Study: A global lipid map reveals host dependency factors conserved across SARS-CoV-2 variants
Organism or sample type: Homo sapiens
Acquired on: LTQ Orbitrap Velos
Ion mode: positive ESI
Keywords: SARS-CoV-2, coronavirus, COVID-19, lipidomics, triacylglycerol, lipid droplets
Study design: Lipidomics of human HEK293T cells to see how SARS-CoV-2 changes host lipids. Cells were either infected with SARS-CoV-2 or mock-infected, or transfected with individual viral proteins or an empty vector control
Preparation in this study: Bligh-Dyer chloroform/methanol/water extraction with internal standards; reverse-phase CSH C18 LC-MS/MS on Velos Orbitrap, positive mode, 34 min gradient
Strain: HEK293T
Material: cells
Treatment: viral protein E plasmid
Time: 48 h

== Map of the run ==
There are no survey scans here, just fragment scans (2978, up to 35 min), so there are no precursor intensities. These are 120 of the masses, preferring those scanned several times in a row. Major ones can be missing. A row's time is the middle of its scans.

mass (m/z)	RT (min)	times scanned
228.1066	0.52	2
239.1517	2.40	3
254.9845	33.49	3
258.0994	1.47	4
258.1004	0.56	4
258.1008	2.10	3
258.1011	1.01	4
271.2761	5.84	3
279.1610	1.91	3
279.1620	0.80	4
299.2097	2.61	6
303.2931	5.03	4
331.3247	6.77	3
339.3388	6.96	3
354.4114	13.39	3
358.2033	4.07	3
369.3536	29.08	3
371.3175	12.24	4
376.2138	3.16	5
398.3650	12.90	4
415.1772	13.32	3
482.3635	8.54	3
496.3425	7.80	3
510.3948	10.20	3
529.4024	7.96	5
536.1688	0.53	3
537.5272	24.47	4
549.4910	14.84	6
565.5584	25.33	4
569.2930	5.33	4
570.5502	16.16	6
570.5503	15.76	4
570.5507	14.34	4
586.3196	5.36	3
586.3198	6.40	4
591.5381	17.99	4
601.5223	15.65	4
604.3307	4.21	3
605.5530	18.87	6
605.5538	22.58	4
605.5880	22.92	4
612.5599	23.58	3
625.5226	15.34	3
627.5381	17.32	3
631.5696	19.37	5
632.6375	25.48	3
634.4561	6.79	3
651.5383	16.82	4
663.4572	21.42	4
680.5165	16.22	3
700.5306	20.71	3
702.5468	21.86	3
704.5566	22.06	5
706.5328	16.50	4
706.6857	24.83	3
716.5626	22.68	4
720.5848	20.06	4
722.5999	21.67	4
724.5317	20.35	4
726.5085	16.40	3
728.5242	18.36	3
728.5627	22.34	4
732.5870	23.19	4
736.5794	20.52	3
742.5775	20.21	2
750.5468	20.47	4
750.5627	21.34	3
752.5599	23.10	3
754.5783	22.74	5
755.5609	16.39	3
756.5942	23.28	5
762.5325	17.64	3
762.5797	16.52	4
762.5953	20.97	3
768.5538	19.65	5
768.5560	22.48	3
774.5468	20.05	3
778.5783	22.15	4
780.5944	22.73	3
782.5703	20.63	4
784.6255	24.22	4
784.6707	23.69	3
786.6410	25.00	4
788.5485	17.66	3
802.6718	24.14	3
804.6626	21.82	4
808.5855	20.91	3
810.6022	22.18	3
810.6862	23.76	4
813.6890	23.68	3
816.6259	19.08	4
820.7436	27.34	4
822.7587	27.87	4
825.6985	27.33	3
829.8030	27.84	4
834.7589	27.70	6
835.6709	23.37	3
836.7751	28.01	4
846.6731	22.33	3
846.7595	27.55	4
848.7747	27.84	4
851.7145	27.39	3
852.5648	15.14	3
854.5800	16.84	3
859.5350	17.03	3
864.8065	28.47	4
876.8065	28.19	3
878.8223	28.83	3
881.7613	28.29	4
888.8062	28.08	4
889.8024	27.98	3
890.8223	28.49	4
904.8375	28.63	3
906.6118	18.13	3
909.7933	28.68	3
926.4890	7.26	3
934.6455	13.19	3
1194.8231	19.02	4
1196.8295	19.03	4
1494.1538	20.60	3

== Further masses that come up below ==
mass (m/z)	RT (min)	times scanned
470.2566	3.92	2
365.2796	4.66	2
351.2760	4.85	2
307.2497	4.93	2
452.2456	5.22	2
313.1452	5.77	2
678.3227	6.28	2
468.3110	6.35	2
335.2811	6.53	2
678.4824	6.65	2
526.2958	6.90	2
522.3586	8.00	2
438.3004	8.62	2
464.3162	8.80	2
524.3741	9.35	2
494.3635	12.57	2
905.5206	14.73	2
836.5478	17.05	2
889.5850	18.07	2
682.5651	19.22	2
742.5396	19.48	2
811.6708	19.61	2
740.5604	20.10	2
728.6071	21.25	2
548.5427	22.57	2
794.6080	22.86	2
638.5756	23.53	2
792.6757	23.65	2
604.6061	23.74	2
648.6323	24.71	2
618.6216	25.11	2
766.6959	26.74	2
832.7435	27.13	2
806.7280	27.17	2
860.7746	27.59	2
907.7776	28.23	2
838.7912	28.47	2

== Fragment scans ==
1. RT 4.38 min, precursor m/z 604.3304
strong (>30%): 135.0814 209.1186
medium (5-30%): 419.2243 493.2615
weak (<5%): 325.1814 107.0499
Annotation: Likely CC(C)(c1ccc(O)cc1)c1ccc(OCC(O)COc2ccc(C(C)(C)c3ccc(OCC(O)CO)cc3)cc2)cc1 (C36H42O7, [M+NH4]+). (p = 0.75). Class: Benzene and substituted derivatives.
Ranked candidates for C36H42O7 [M+NH4]+: CC(C)(c1ccc(O)cc1)c1ccc(OCC(O)COc2ccc(C(C)(C)c3ccc(OCC(O)CO)cc3)cc2)cc1, p=75% | CC(C)(c1ccc(OCC(O)CO)cc1)c1ccc(Oc2ccc(C(C)(C)c3ccc(OCC(O)CO)cc3)cc2)cc1, p=4% | not listed, p=21%
Assigned peaks: 135.0814 = C9H11O+ from *C(C)(C)c1ccc(O)cc1 | 209.1186 = C12H17O3+ from *C(C)(C)c1ccc(OCC(O)CO)cc1 | 325.1814 = C21H25O3+ | 419.2243 = C27H31O4+ (C9H15NO3 lost) | 493.2615 = C30H37O6+ (C6H9NO lost)

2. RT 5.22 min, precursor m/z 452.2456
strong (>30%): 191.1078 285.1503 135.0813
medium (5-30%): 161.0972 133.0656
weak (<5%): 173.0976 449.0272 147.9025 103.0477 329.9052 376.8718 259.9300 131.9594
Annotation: Likely CC(C)(c1ccc(OCC(O)COc2ccccc2)cc1)c1ccc(OCC2CO2)cc1 (C27H30O5, [M+NH4]+). (p = 0.76). Class: Benzene and substituted derivatives.
Ranked candidates for C27H30O5 [M+NH4]+: CC(C)(c1ccc(OCC(O)COc2ccccc2)cc1)c1ccc(OCC2CO2)cc1, p=76% | not listed, p=24%
Assigned peaks: 133.0656 = C9H9O+ | 135.0813 = C9H11O+ | 161.0972 = C11H13O+ | 191.1078 = C12H15O2+ from *C(C)(C)c1ccc(OCC2CO2)cc1 | 285.1503 = C18H21O3+ (C9H13NO2 lost)

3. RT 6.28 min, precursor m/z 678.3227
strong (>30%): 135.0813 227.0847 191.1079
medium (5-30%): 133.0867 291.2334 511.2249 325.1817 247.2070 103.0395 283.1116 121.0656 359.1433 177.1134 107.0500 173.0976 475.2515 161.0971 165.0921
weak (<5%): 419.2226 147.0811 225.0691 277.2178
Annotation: Likely CC(C)(c1ccc(OCC(O)CCl)cc1)c1ccc(OCC(O)COc2ccc(C(C)(C)c3ccc(OCC4CO4)cc3)cc2)cc1 (C39H45ClO7, [M+NH4]+). (p = 0.71).
Ranked candidates for C39H45ClO7 [M+NH4]+: CC(C)(c1ccc(OCC(O)CCl)cc1)c1ccc(OCC(O)COc2ccc(C(C)(C)c3ccc(OCC4CO4)cc3)cc2)cc1, p=71% | not listed, p=29%
Assigned peaks: 103.0395 = C4H7O3+ | 107.0500 = C7H7O+ | 121.0656 = C8H9O+ | 135.0813 = C9H11O+ | 147.0811 = C10H11O+ | 161.0971 = C11H13O+ | 165.0921 = C10H13O2+ | 173.0976 = C12H13O+ | 191.1079 = C12H15O2+ from *C(C)(C)c1ccc(OCC2CO2)cc1 | 227.0847 = C12H16ClO2+ from *C(C)(C)c1ccc(OCC(O)CCl)cc1 | 247.2070 = C17H27O+ | 283.1116 = C15H20ClO3+ | 291.2334 = C19H31O2+ | 325.1817 = C21H25O3+ | 359.1433 = C21H24ClO3+ | 419.2226 = C21H36ClO6+ | 475.2515 = C30H35O5+

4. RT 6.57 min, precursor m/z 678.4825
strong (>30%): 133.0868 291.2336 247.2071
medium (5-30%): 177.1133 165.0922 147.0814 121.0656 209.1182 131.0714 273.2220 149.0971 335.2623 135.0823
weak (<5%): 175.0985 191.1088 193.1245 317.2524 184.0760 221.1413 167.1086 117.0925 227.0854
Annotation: [M+NH4]+ of C35H64O11; a weak lead is CCCCCCCCCc1ccc(OCCOCCOCCOCCOCCOCCOCCOCCOCCOCCO)cc1 or something close to it. (p = 0.53). Class: Phenol ethers.
Ranked candidates for C35H64O11 [M+NH4]+: CCCCCCCCCc1ccc(OCCOCCOCCOCCOCCOCCOCCOCCOCCOCCO)cc1, p=34% | CC(C)CC(C)CC(C)c1ccc(OCCOCCOCCOCCOCCOCCOCCOCCOCCOCCO)cc1, p=6% | CCC(C)CCC(CC)c1ccc(OCCOCCOCCOCCOCCOCCOCCOCCOCCOCCO)cc1, p=6% | CCCCCCC(C)(C)c1ccc(OCCOCCOCCOCCOCCOCCOCCOCCOCCOCCO)cc1, p=4% | CC(C)CCCCCCc1ccc(OCCOCCOCCOCCOCCOCCOCCOCCOCCOCCO)cc1, p=3% | not listed, p=47%
Assigned peaks: 121.0656 = C8H9O+ | 131.0714 = C6H11O3+ | 133.0868 = C6H13O3+ | 147.0814 = C10H11O+ | 149.0971 = C10H13O+ | 165.0922 = C10H13O2+ | 175.0985 = C8H15O4+ | 177.1133 = C8H17O4+ | 209.1182 = C12H17O3+ | 247.2071 = C17H27O+ | 273.2220 = C19H29O+ | 291.2336 = C19H31O2+

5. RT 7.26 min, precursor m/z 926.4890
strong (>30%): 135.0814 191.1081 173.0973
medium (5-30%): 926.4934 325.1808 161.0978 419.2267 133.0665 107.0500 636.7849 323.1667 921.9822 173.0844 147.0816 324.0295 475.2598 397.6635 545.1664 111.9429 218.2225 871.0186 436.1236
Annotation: [M+NH4]+ of C57H64O10; best candidate, uncertain: CC(C)(c1ccc(OCC(O)COc2ccc(C(C)(C)c3ccc(OCC4CO4)cc3)cc2)cc1)c1ccc(OCC(O)COc2ccc(C(C)(C)c3ccc(OCC4CO4)cc3)cc2)cc1. (p = 0.61).
Ranked candidates for C57H64O10 [M+NH4]+: CC(C)(c1ccc(OCC(O)COc2ccc(C(C)(C)c3ccc(OCC4CO4)cc3)cc2)cc1)c1ccc(OCC(O)COc2ccc(C(C)(C)c3ccc(OCC4CO4)cc3)cc2)cc1, p=61% | not listed, p=39%
Assigned peaks: 107.0500 = C7H7O+ | 133.0665 = C9H9O+ | 135.0814 = C9H11O+ | 147.0816 = C10H11O+ | 161.0978 = C11H13O+ | 173.0973 = C12H13O+ | 191.1081 = C12H15O2+ | 323.1667 = C21H23O3+ | 325.1808 = C21H25O3+ | 419.2267 = C30H29NO+• | 926.4934 = C57H68NO10+ precursor

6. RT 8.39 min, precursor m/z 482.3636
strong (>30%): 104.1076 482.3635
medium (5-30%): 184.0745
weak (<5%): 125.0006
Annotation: Likely the lipid LPC O-16:0 (C24H52NO6P, [M+H]+). (p = 0.84).
Assigned peaks: 104.1076 = C5H14NO+ | 184.0745 = C5H15NO4P+ | 482.3635 = C24H53NO6P+ precursor

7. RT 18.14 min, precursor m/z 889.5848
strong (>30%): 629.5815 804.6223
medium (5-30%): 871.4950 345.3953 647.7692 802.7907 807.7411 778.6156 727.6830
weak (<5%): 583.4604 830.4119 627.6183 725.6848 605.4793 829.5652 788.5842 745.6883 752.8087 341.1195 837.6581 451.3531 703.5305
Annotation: Tentatively the lipid PI 38:3 (C47H85O13P, [M+H]+). A better scan would help confirm this. (p = 0.69).
Assigned peaks: 583.4604 = C34H63O7+

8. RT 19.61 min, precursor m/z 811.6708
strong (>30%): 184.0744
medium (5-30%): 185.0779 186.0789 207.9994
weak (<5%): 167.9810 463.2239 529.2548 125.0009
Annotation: Lipid: SM 42:3;O2 (C47H91N2O6P, [M+H]+).
Assigned peaks: 184.0744 = C5H15NO4P+

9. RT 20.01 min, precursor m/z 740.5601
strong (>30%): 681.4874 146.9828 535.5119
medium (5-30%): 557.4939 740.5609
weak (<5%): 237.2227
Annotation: Tentatively the lipid PC O-32:1 (C40H80NO7P, [M+Na]+). (p = 0.55).
Assigned peaks: 146.9828 = C2H5NaO4P+ | 535.5119 = C35H67O3+ | 557.4939 = C35H66NaO3+ (C5H14NO4P lost) | 681.4874 = C37H71NaO7P+ (C3H9N lost) | 740.5609 = C40H80NNaO7P+ precursor

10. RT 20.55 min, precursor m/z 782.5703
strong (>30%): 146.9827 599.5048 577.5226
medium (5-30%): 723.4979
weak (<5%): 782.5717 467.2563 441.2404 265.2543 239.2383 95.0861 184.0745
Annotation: Lipid PC 34:1 (C42H82NO8P, [M+Na]+); chains and positions are not fixed. (p = 0.97).
Assigned peaks: 146.9827 = C2H5NaO4P+ | 577.5226 = C37H69O4+ | 599.5048 = C37H68NaO4+ (C5H14NO4P lost) | 723.4979 = C39H73NaO8P+ (C3H9N lost) | 782.5717 = C42H82NNaO8P+ precursor

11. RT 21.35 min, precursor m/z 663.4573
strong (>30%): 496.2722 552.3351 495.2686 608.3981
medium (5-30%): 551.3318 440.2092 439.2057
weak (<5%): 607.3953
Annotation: Likely Tris(2,4-di-tert-butylphenyl)phosphate, CC(C)(C)c1ccc(OP(=O)(Oc2ccc(C(C)(C)C)cc2C(C)(C)C)Oc2ccc(C(C)(C)C)cc2C(C)(C)C)c(C(C)(C)C)c1 (C42H63O4P, [M+H]+).

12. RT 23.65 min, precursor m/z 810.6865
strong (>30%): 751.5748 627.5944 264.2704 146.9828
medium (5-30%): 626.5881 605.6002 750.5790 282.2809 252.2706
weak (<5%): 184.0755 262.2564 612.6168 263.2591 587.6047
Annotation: Fragments are those of a hexosylceramide. Mass fits HexCer 18:1;O2/24:1, C48H91NO8, as [M+H]+.
Assigned peaks: 252.2706 = C17H34N+ | 264.2704 = C18H34N+ | 282.2809 = C18H36NO+ | 627.5944 = C39H79O5+ (C9H13NO3 lost)

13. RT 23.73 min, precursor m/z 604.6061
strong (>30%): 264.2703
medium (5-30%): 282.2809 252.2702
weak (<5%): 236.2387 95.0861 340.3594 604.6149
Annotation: Cer 18:1;O2/22:0, C40H79NO3, [M+H-H2O]+; ceramide by its class-specific fragments.
Assigned peaks: 252.2702 = C17H34N+ | 264.2703 = C18H34N+ | 282.2809 = C18H36NO+

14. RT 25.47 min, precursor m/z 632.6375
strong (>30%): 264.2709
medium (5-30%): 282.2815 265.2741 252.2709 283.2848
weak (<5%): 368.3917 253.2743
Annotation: Fragments are those of a ceramide. Mass fits Cer 18:1;O2/24:0, C42H83NO3, as [M+H-H2O]+.
Assigned peaks: 252.2709 = C17H34N+ | 264.2709 = C18H34N+ | 282.2815 = C18H36NO+

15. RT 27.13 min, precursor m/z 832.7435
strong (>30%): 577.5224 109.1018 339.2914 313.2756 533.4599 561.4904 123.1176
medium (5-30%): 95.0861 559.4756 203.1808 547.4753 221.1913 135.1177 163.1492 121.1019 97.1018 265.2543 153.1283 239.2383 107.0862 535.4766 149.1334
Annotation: Lipid: TG 49:3 (C52H94O6, [M+NH4]+).
Assigned peaks: 95.0861 = C7H11+ | 97.1018 = C7H13+ | 107.0862 = C8H11+ | 109.1018 = C8H13+ | 121.1019 = C9H13+ | 123.1176 = C9H15+ | 135.1177 = C10H15+ | 149.1334 = C11H17+ | 153.1283 = C10H17O+ | 163.1492 = C12H19+ | 203.1808 = C15H23+ | 221.1913 = C15H25O+ | 239.2383 = C16H31O+ | 265.2543 = C18H33O+ | 313.2756 = C19H37O3+ | 339.2914 = C21H39O3+ | 533.4599 = C34H61O4+ | 535.4766 = C34H63O4+ | 547.4753 = C35H63O4+ | 559.4756 = C36H63O4+ | 561.4904 = C36H65O4+ | 577.5224 = C37H69O4+

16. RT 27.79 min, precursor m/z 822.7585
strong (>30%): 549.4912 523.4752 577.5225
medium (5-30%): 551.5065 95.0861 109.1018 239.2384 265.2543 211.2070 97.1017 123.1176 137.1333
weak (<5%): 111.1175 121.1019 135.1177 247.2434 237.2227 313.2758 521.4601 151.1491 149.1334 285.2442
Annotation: Level 3: TG 48:1 | C51H96O6 | [M+NH4]+.
Assigned peaks: 95.0861 = C7H11+ | 97.1017 = C7H13+ | 109.1018 = C8H13+ | 111.1175 = C8H15+ | 121.1019 = C9H13+ | 123.1176 = C9H15+ | 135.1177 = C10H15+ | 137.1333 = C10H17+ | 211.2070 = C14H27O+ | 239.2384 = C16H31O+ | 265.2543 = C18H33O+ | 523.4752 = C33H63O4+ | 549.4912 = C35H65O4+ | 551.5065 = C35H67O4+ | 577.5225 = C37H69O4+

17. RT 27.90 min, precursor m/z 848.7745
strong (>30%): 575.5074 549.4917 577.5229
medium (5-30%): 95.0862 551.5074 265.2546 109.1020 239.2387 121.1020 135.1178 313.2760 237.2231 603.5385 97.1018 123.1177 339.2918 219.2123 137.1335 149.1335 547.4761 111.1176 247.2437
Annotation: [M+NH4]+ of TG 50:2, C53H98O6 (rule-based lipid annotation).
Assigned peaks: 95.0862 = C7H11+ | 97.1018 = C7H13+ | 109.1020 = C8H13+ | 111.1176 = C8H15+ | 121.1020 = C9H13+ | 123.1177 = C9H15+ | 135.1178 = C10H15+ | 137.1335 = C10H17+ | 149.1335 = C11H17+ | 219.2123 = C16H27+ | 237.2231 = C16H29O+ | 239.2387 = C16H31O+ | 247.2437 = C18H31+ | 265.2546 = C18H33O+ | 313.2760 = C19H37O3+ | 339.2918 = C21H39O3+ | 547.4761 = C35H63O4+ | 549.4917 = C35H65O4+ | 551.5074 = C35H67O4+ | 575.5074 = C37H67O4+ | 577.5229 = C37H69O4+ | 603.5385 = C39H71O4+

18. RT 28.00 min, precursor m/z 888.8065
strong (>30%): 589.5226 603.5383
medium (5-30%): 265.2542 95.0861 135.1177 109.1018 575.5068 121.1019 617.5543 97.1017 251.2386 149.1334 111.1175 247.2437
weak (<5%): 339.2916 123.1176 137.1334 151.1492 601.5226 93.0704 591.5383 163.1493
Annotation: [M+NH4]+ of TG 53:3, C56H102O6 (rule-based lipid annotation). Sum composition; the individual chains are not resolved.
Assigned peaks: 95.0861 = C7H11+ | 97.1017 = C7H13+ | 109.1018 = C8H13+ | 111.1175 = C8H15+ | 121.1019 = C9H13+ | 123.1176 = C9H15+ | 135.1177 = C10H15+ | 149.1334 = C11H17+ | 247.2437 = C18H31+ | 251.2386 = C17H31O+ | 265.2542 = C18H33O+ | 339.2916 = C21H39O3+ | 575.5068 = C37H67O4+ | 589.5226 = C38H69O4+ | 603.5383 = C39H71O4+ | 617.5543 = C40H73O4+

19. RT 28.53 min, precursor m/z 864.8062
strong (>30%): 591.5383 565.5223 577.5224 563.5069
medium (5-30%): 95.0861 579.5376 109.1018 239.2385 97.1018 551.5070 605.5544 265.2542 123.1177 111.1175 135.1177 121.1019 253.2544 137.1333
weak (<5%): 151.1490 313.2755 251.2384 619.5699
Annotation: triacylglycerol; TG 51:1; C54H102O6; [M+NH4]+.
Assigned peaks: 95.0861 = C7H11+ | 97.1018 = C7H13+ | 109.1018 = C8H13+ | 111.1175 = C8H15+ | 121.1019 = C9H13+ | 123.1177 = C9H15+ | 135.1177 = C10H15+ | 137.1333 = C10H17+ | 151.1490 = C11H19+ | 239.2385 = C16H31O+ | 251.2384 = C17H31O+ | 253.2544 = C17H33O+ | 265.2542 = C18H33O+ | 313.2755 = C19H37O3+ | 551.5070 = C35H67O4+ | 563.5069 = C36H67O4+ | 565.5223 = C36H69O4+ | 577.5224 = C37H69O4+ | 579.5376 = C37H71O4+ | 591.5383 = C38H71O4+ | 605.5544 = C39H73O4+

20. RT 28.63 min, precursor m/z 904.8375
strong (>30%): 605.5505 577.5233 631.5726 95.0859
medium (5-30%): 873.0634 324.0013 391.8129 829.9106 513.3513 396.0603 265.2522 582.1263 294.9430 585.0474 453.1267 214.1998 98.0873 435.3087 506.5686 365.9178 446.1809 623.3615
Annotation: triacylglycerol; TG 54:2; C57H106O6; [M+NH4]+.
Assigned peaks: 95.0859 = C7H11+ | 506.5686 = C35H72N+ | 577.5233 = C37H69O4+

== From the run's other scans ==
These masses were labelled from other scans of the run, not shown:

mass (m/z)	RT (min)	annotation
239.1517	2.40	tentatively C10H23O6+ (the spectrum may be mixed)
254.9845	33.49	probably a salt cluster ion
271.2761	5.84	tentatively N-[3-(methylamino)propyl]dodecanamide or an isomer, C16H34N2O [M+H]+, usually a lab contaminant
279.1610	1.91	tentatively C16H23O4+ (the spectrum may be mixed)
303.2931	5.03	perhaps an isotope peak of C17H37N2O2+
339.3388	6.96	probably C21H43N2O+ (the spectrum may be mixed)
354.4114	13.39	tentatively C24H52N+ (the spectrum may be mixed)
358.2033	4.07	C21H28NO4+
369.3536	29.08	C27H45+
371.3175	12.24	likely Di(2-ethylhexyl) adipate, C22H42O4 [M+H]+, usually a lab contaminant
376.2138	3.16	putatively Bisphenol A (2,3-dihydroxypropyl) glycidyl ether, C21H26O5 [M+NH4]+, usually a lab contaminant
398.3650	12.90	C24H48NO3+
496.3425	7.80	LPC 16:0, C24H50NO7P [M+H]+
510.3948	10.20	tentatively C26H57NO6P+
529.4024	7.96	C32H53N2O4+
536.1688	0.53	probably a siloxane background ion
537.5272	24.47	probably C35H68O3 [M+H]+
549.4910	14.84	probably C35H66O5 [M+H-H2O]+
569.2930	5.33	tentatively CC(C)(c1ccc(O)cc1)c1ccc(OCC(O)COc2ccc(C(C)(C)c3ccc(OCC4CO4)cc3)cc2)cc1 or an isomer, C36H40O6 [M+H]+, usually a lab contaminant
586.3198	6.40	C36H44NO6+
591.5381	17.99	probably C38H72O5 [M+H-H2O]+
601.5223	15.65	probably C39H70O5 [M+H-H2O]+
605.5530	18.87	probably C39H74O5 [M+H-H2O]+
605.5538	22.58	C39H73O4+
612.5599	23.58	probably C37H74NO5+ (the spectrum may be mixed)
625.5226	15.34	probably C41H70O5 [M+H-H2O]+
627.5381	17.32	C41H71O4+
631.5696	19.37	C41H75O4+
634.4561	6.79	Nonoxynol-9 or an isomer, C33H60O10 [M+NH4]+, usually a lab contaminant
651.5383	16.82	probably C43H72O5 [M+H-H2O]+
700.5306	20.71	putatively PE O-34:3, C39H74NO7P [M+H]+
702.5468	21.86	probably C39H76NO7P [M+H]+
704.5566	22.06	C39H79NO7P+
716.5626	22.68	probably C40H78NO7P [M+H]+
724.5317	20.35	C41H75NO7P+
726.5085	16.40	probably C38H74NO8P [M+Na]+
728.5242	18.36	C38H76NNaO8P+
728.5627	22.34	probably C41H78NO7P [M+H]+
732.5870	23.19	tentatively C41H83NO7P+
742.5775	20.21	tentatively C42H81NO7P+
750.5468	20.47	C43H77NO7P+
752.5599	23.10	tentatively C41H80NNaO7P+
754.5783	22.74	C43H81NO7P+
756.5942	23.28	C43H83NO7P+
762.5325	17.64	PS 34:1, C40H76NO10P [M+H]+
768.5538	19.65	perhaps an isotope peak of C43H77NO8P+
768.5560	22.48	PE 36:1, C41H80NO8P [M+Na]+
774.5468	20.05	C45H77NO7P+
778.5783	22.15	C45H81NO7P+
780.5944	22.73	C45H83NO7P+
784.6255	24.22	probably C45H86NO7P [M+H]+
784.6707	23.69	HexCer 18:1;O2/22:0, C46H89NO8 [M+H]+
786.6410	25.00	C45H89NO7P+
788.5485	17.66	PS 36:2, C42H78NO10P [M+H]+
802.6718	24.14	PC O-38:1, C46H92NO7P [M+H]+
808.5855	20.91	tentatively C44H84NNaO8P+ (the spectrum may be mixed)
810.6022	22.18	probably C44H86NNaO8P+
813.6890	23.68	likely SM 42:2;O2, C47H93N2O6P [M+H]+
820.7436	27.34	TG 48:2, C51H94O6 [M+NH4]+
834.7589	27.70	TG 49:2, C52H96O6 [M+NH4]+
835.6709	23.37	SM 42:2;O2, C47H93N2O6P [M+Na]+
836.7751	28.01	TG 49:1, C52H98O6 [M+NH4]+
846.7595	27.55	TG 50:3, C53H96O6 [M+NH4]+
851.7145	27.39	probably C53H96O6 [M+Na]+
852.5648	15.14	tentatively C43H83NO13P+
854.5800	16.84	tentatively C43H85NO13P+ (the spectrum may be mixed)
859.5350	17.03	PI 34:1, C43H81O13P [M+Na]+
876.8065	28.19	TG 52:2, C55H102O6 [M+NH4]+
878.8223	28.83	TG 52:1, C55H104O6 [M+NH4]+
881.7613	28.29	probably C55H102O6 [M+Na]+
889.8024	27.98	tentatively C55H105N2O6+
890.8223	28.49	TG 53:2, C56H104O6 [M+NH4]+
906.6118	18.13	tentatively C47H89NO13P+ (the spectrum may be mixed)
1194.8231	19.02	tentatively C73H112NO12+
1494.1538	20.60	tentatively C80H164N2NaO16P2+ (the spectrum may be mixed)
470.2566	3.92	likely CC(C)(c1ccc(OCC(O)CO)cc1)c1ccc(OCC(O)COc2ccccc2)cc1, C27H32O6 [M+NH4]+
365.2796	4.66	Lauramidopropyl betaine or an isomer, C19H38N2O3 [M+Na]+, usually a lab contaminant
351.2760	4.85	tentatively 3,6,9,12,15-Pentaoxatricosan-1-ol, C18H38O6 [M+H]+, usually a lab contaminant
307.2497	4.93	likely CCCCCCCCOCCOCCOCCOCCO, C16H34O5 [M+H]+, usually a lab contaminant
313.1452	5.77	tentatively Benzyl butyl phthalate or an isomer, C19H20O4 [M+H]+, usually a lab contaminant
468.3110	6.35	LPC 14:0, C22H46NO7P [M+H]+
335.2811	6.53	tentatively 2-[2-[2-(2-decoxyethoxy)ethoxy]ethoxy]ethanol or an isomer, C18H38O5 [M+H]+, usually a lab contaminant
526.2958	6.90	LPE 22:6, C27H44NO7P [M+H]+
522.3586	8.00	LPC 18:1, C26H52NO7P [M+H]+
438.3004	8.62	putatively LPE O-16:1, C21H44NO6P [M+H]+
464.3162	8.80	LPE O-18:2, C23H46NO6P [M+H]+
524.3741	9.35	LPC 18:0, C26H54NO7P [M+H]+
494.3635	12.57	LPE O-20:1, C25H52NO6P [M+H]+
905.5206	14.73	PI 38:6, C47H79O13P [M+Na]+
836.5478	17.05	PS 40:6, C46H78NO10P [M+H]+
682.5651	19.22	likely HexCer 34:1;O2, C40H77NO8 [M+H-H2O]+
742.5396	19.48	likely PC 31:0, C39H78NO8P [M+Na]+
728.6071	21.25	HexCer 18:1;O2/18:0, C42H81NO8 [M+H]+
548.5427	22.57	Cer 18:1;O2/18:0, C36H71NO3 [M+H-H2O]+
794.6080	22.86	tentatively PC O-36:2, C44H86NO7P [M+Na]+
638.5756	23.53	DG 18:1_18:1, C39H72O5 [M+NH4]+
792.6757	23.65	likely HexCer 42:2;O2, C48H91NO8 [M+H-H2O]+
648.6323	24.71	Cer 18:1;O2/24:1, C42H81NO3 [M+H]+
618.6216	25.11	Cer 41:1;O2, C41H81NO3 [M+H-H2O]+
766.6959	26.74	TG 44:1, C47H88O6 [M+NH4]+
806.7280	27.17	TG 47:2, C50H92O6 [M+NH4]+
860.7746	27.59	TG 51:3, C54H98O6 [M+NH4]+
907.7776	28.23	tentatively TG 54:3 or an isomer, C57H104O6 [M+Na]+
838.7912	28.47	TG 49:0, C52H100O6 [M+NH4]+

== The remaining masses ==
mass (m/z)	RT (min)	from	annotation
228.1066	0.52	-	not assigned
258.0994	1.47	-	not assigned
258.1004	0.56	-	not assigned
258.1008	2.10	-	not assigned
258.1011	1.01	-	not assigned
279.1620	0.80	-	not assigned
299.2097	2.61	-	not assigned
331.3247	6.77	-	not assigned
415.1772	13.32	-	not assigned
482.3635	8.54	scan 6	likely LPC O-16:0, C24H52NO6P [M+H]+
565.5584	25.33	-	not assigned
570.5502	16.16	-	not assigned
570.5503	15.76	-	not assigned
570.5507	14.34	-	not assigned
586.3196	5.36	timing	probably [M+NH4]+ of the molecule that gives 569.2930 (C36H40O6), usually a lab contaminant
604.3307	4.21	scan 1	likely CC(C)(c1ccc(O)cc1)c1ccc(OCC(O)COc2ccc(C(C)(C)c3ccc(OCC(O)CO)cc3)cc2)cc1, C36H42O7 [M+NH4]+, usually a lab contaminant
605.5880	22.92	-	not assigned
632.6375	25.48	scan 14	Cer 18:1;O2/24:0, C42H83NO3 [M+H-H2O]+
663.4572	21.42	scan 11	likely Tris(2,4-di-tert-butylphenyl)phosphate, C42H63O4P [M+H]+, usually a lab contaminant
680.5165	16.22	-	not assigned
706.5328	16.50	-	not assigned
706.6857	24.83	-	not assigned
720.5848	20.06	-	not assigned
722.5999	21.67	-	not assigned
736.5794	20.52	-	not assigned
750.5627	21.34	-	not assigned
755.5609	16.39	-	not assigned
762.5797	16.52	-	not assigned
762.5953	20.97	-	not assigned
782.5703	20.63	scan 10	PC 34:1, C42H82NO8P [M+Na]+
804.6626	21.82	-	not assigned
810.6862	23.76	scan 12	HexCer 18:1;O2/24:1, C48H91NO8 [M+H]+
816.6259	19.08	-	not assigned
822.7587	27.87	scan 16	TG 48:1, C51H96O6 [M+NH4]+
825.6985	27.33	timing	probably [M+Na]+ of the molecule that gives 820.7436 (TG 48:2)
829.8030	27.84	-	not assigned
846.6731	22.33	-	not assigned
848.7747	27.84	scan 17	TG 50:2, C53H98O6 [M+NH4]+
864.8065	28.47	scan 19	TG 51:1, C54H102O6 [M+NH4]+
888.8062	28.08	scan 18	TG 53:3, C56H102O6 [M+NH4]+
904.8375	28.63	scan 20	TG 54:2, C57H106O6 [M+NH4]+
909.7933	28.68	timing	probably [M+Na]+ of the molecule that gives 904.8375 (TG 54:2)
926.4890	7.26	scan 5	tentatively CC(C)(c1ccc(OCC(O)COc2ccc(C(C)(C)c3ccc(OCC4CO4)cc3)cc2)cc1)c1ccc(OCC(O)COc2ccc(C(C)(C)c3ccc(OCC4CO4)cc3)cc2)cc1, C57H64O10 [M+NH4]+, usually a lab contaminant
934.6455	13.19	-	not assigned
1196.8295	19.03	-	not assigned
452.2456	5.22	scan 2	likely CC(C)(c1ccc(OCC(O)COc2ccccc2)cc1)c1ccc(OCC2CO2)cc1, C27H30O5 [M+NH4]+
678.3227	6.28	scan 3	likely CC(C)(c1ccc(OCC(O)CCl)cc1)c1ccc(OCC(O)COc2ccc(C(C)(C)c3ccc(OCC4CO4)cc3)cc2)cc1, C39H45ClO7 [M+NH4]+
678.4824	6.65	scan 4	tentatively CCCCCCCCCc1ccc(OCCOCCOCCOCCOCCOCCOCCOCCOCCOCCO)cc1 or an isomer, C35H64O11 [M+NH4]+, usually a lab contaminant
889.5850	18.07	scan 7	tentatively PI 38:3, C47H85O13P [M+H]+
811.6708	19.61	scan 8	SM 42:3;O2, C47H91N2O6P [M+H]+
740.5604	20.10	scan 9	tentatively PC O-32:1, C40H80NO7P [M+Na]+
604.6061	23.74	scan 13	Cer 18:1;O2/22:0, C40H79NO3 [M+H-H2O]+
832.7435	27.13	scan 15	TG 49:3, C52H94O6 [M+NH4]+

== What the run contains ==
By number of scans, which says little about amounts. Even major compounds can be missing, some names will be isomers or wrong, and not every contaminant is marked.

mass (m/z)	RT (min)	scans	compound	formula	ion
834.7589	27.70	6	TG 49:2	C52H96O6	[M+NH4]+
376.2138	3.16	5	putatively Bisphenol A (2,3-dihydroxypropyl) glycidyl ether, usually a lab contaminant	C21H26O5	[M+NH4]+
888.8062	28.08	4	TG 53:3	C56H102O6	[M+NH4]+
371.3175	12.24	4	likely Di(2-ethylhexyl) adipate, usually a lab contaminant	C22H42O4	[M+H]+
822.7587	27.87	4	TG 48:1	C51H96O6	[M+NH4]+
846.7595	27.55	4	TG 50:3	C53H96O6	[M+NH4]+
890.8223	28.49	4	TG 53:2	C56H104O6	[M+NH4]+
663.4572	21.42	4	likely Tris(2,4-di-tert-butylphenyl)phosphate, usually a lab contaminant	C42H63O4P	[M+H]+
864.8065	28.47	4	TG 51:1	C54H102O6	[M+NH4]+
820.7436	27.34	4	TG 48:2	C51H94O6	[M+NH4]+
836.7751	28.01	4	TG 49:1	C52H98O6	[M+NH4]+
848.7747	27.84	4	TG 50:2	C53H98O6	[M+NH4]+
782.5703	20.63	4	PC 34:1	C42H82NO8P	[M+Na]+
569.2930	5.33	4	tentatively CC(C)(c1ccc(O)cc1)c1ccc(OCC(O)COc2ccc(C(C)(C)c3ccc(OCC4CO4)cc3)cc2)cc1 or an isomer, usually a lab contaminant	C36H40O6	[M+H]+
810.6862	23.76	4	HexCer 18:1;O2/24:1	C48H91NO8	[M+H]+
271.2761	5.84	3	tentatively N-[3-(methylamino)propyl]dodecanamide or an isomer, usually a lab contaminant	C16H34N2O	[M+H]+
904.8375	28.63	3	TG 54:2	C57H106O6	[M+NH4]+
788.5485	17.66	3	PS 36:2	C42H78NO10P	[M+H]+
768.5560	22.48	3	PE 36:1	C41H80NO8P	[M+Na]+
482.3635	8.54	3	likely LPC O-16:0	C24H52NO6P	[M+H]+
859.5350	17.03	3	PI 34:1	C43H81O13P	[M+Na]+
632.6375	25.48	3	Cer 18:1;O2/24:0	C42H83NO3	[M+H-H2O]+
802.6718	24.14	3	PC O-38:1	C46H92NO7P	[M+H]+
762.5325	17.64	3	PS 34:1	C40H76NO10P	[M+H]+
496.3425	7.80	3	LPC 16:0	C24H50NO7P	[M+H]+
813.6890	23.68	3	likely SM 42:2;O2	C47H93N2O6P	[M+H]+
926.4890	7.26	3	tentatively CC(C)(c1ccc(OCC(O)COc2ccc(C(C)(C)c3ccc(OCC4CO4)cc3)cc2)cc1)c1ccc(OCC(O)COc2ccc(C(C)(C)c3ccc(OCC4CO4)cc3)cc2)cc1, usually a lab contaminant	C57H64O10	[M+NH4]+
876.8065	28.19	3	TG 52:2	C55H102O6	[M+NH4]+
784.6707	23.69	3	HexCer 18:1;O2/22:0	C46H89NO8	[M+H]+
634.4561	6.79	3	Nonoxynol-9 or an isomer, usually a lab contaminant	C33H60O10	[M+NH4]+
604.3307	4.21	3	likely CC(C)(c1ccc(O)cc1)c1ccc(OCC(O)COc2ccc(C(C)(C)c3ccc(OCC(O)CO)cc3)cc2)cc1, usually a lab contaminant	C36H42O7	[M+NH4]+
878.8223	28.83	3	TG 52:1	C55H104O6	[M+NH4]+
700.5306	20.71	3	putatively PE O-34:3	C39H74NO7P	[M+H]+
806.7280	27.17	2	TG 47:2	C50H92O6	[M+NH4]+
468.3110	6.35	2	LPC 14:0	C22H46NO7P	[M+H]+
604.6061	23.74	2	Cer 18:1;O2/22:0	C40H79NO3	[M+H-H2O]+
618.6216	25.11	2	Cer 41:1;O2	C41H81NO3	[M+H-H2O]+
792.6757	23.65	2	likely HexCer 42:2;O2	C48H91NO8	[M+H-H2O]+
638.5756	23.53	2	DG 18:1_18:1	C39H72O5	[M+NH4]+
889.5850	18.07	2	tentatively PI 38:3	C47H85O13P	[M+H]+
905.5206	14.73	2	PI 38:6	C47H79O13P	[M+Na]+
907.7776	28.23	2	tentatively TG 54:3 or an isomer	C57H104O6	[M+Na]+
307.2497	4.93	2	likely CCCCCCCCOCCOCCOCCOCCO, usually a lab contaminant	C16H34O5	[M+H]+
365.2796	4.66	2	Lauramidopropyl betaine or an isomer, usually a lab contaminant	C19H38N2O3	[M+Na]+
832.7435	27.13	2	TG 49:3	C52H94O6	[M+NH4]+
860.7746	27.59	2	TG 51:3	C54H98O6	[M+NH4]+
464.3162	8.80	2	LPE O-18:2	C23H46NO6P	[M+H]+
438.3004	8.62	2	putatively LPE O-16:1	C21H44NO6P	[M+H]+
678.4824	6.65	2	tentatively CCCCCCCCCc1ccc(OCCOCCOCCOCCOCCOCCOCCOCCOCCOCCO)cc1 or an isomer, usually a lab contaminant	C35H64O11	[M+NH4]+
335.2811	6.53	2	tentatively 2-[2-[2-(2-decoxyethoxy)ethoxy]ethoxy]ethanol or an isomer, usually a lab contaminant	C18H38O5	[M+H]+
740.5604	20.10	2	tentatively PC O-32:1	C40H80NO7P	[M+Na]+
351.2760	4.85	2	tentatively 3,6,9,12,15-Pentaoxatricosan-1-ol, usually a lab contaminant	C18H38O6	[M+H]+
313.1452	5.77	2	tentatively Benzyl butyl phthalate or an isomer, usually a lab contaminant	C19H20O4	[M+H]+
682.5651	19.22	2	likely HexCer 34:1;O2	C40H77NO8	[M+H-H2O]+
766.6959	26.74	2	TG 44:1	C47H88O6	[M+NH4]+
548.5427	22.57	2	Cer 18:1;O2/18:0	C36H71NO3	[M+H-H2O]+
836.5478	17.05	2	PS 40:6	C46H78NO10P	[M+H]+
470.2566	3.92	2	likely CC(C)(c1ccc(OCC(O)CO)cc1)c1ccc(OCC(O)COc2ccccc2)cc1	C27H32O6	[M+NH4]+
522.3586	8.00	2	LPC 18:1	C26H52NO7P	[M+H]+
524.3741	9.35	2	LPC 18:0	C26H54NO7P	[M+H]+
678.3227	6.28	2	likely CC(C)(c1ccc(OCC(O)CCl)cc1)c1ccc(OCC(O)COc2ccc(C(C)(C)c3ccc(OCC4CO4)cc3)cc2)cc1	C39H45ClO7	[M+NH4]+
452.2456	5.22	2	likely CC(C)(c1ccc(OCC(O)COc2ccccc2)cc1)c1ccc(OCC2CO2)cc1	C27H30O5	[M+NH4]+
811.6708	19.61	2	SM 42:3;O2	C47H91N2O6P	[M+H]+
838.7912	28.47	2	TG 49:0	C52H100O6	[M+NH4]+
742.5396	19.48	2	likely PC 31:0	C39H78NO8P	[M+Na]+
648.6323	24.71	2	Cer 18:1;O2/24:1	C42H81NO3	[M+H]+
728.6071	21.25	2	HexCer 18:1;O2/18:0	C42H81NO8	[M+H]+
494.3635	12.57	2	LPE O-20:1	C25H52NO6P	[M+H]+
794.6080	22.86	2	tentatively PC O-36:2	C44H86NO7P	[M+Na]+
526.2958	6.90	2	LPE 22:6	C27H44NO7P	[M+H]+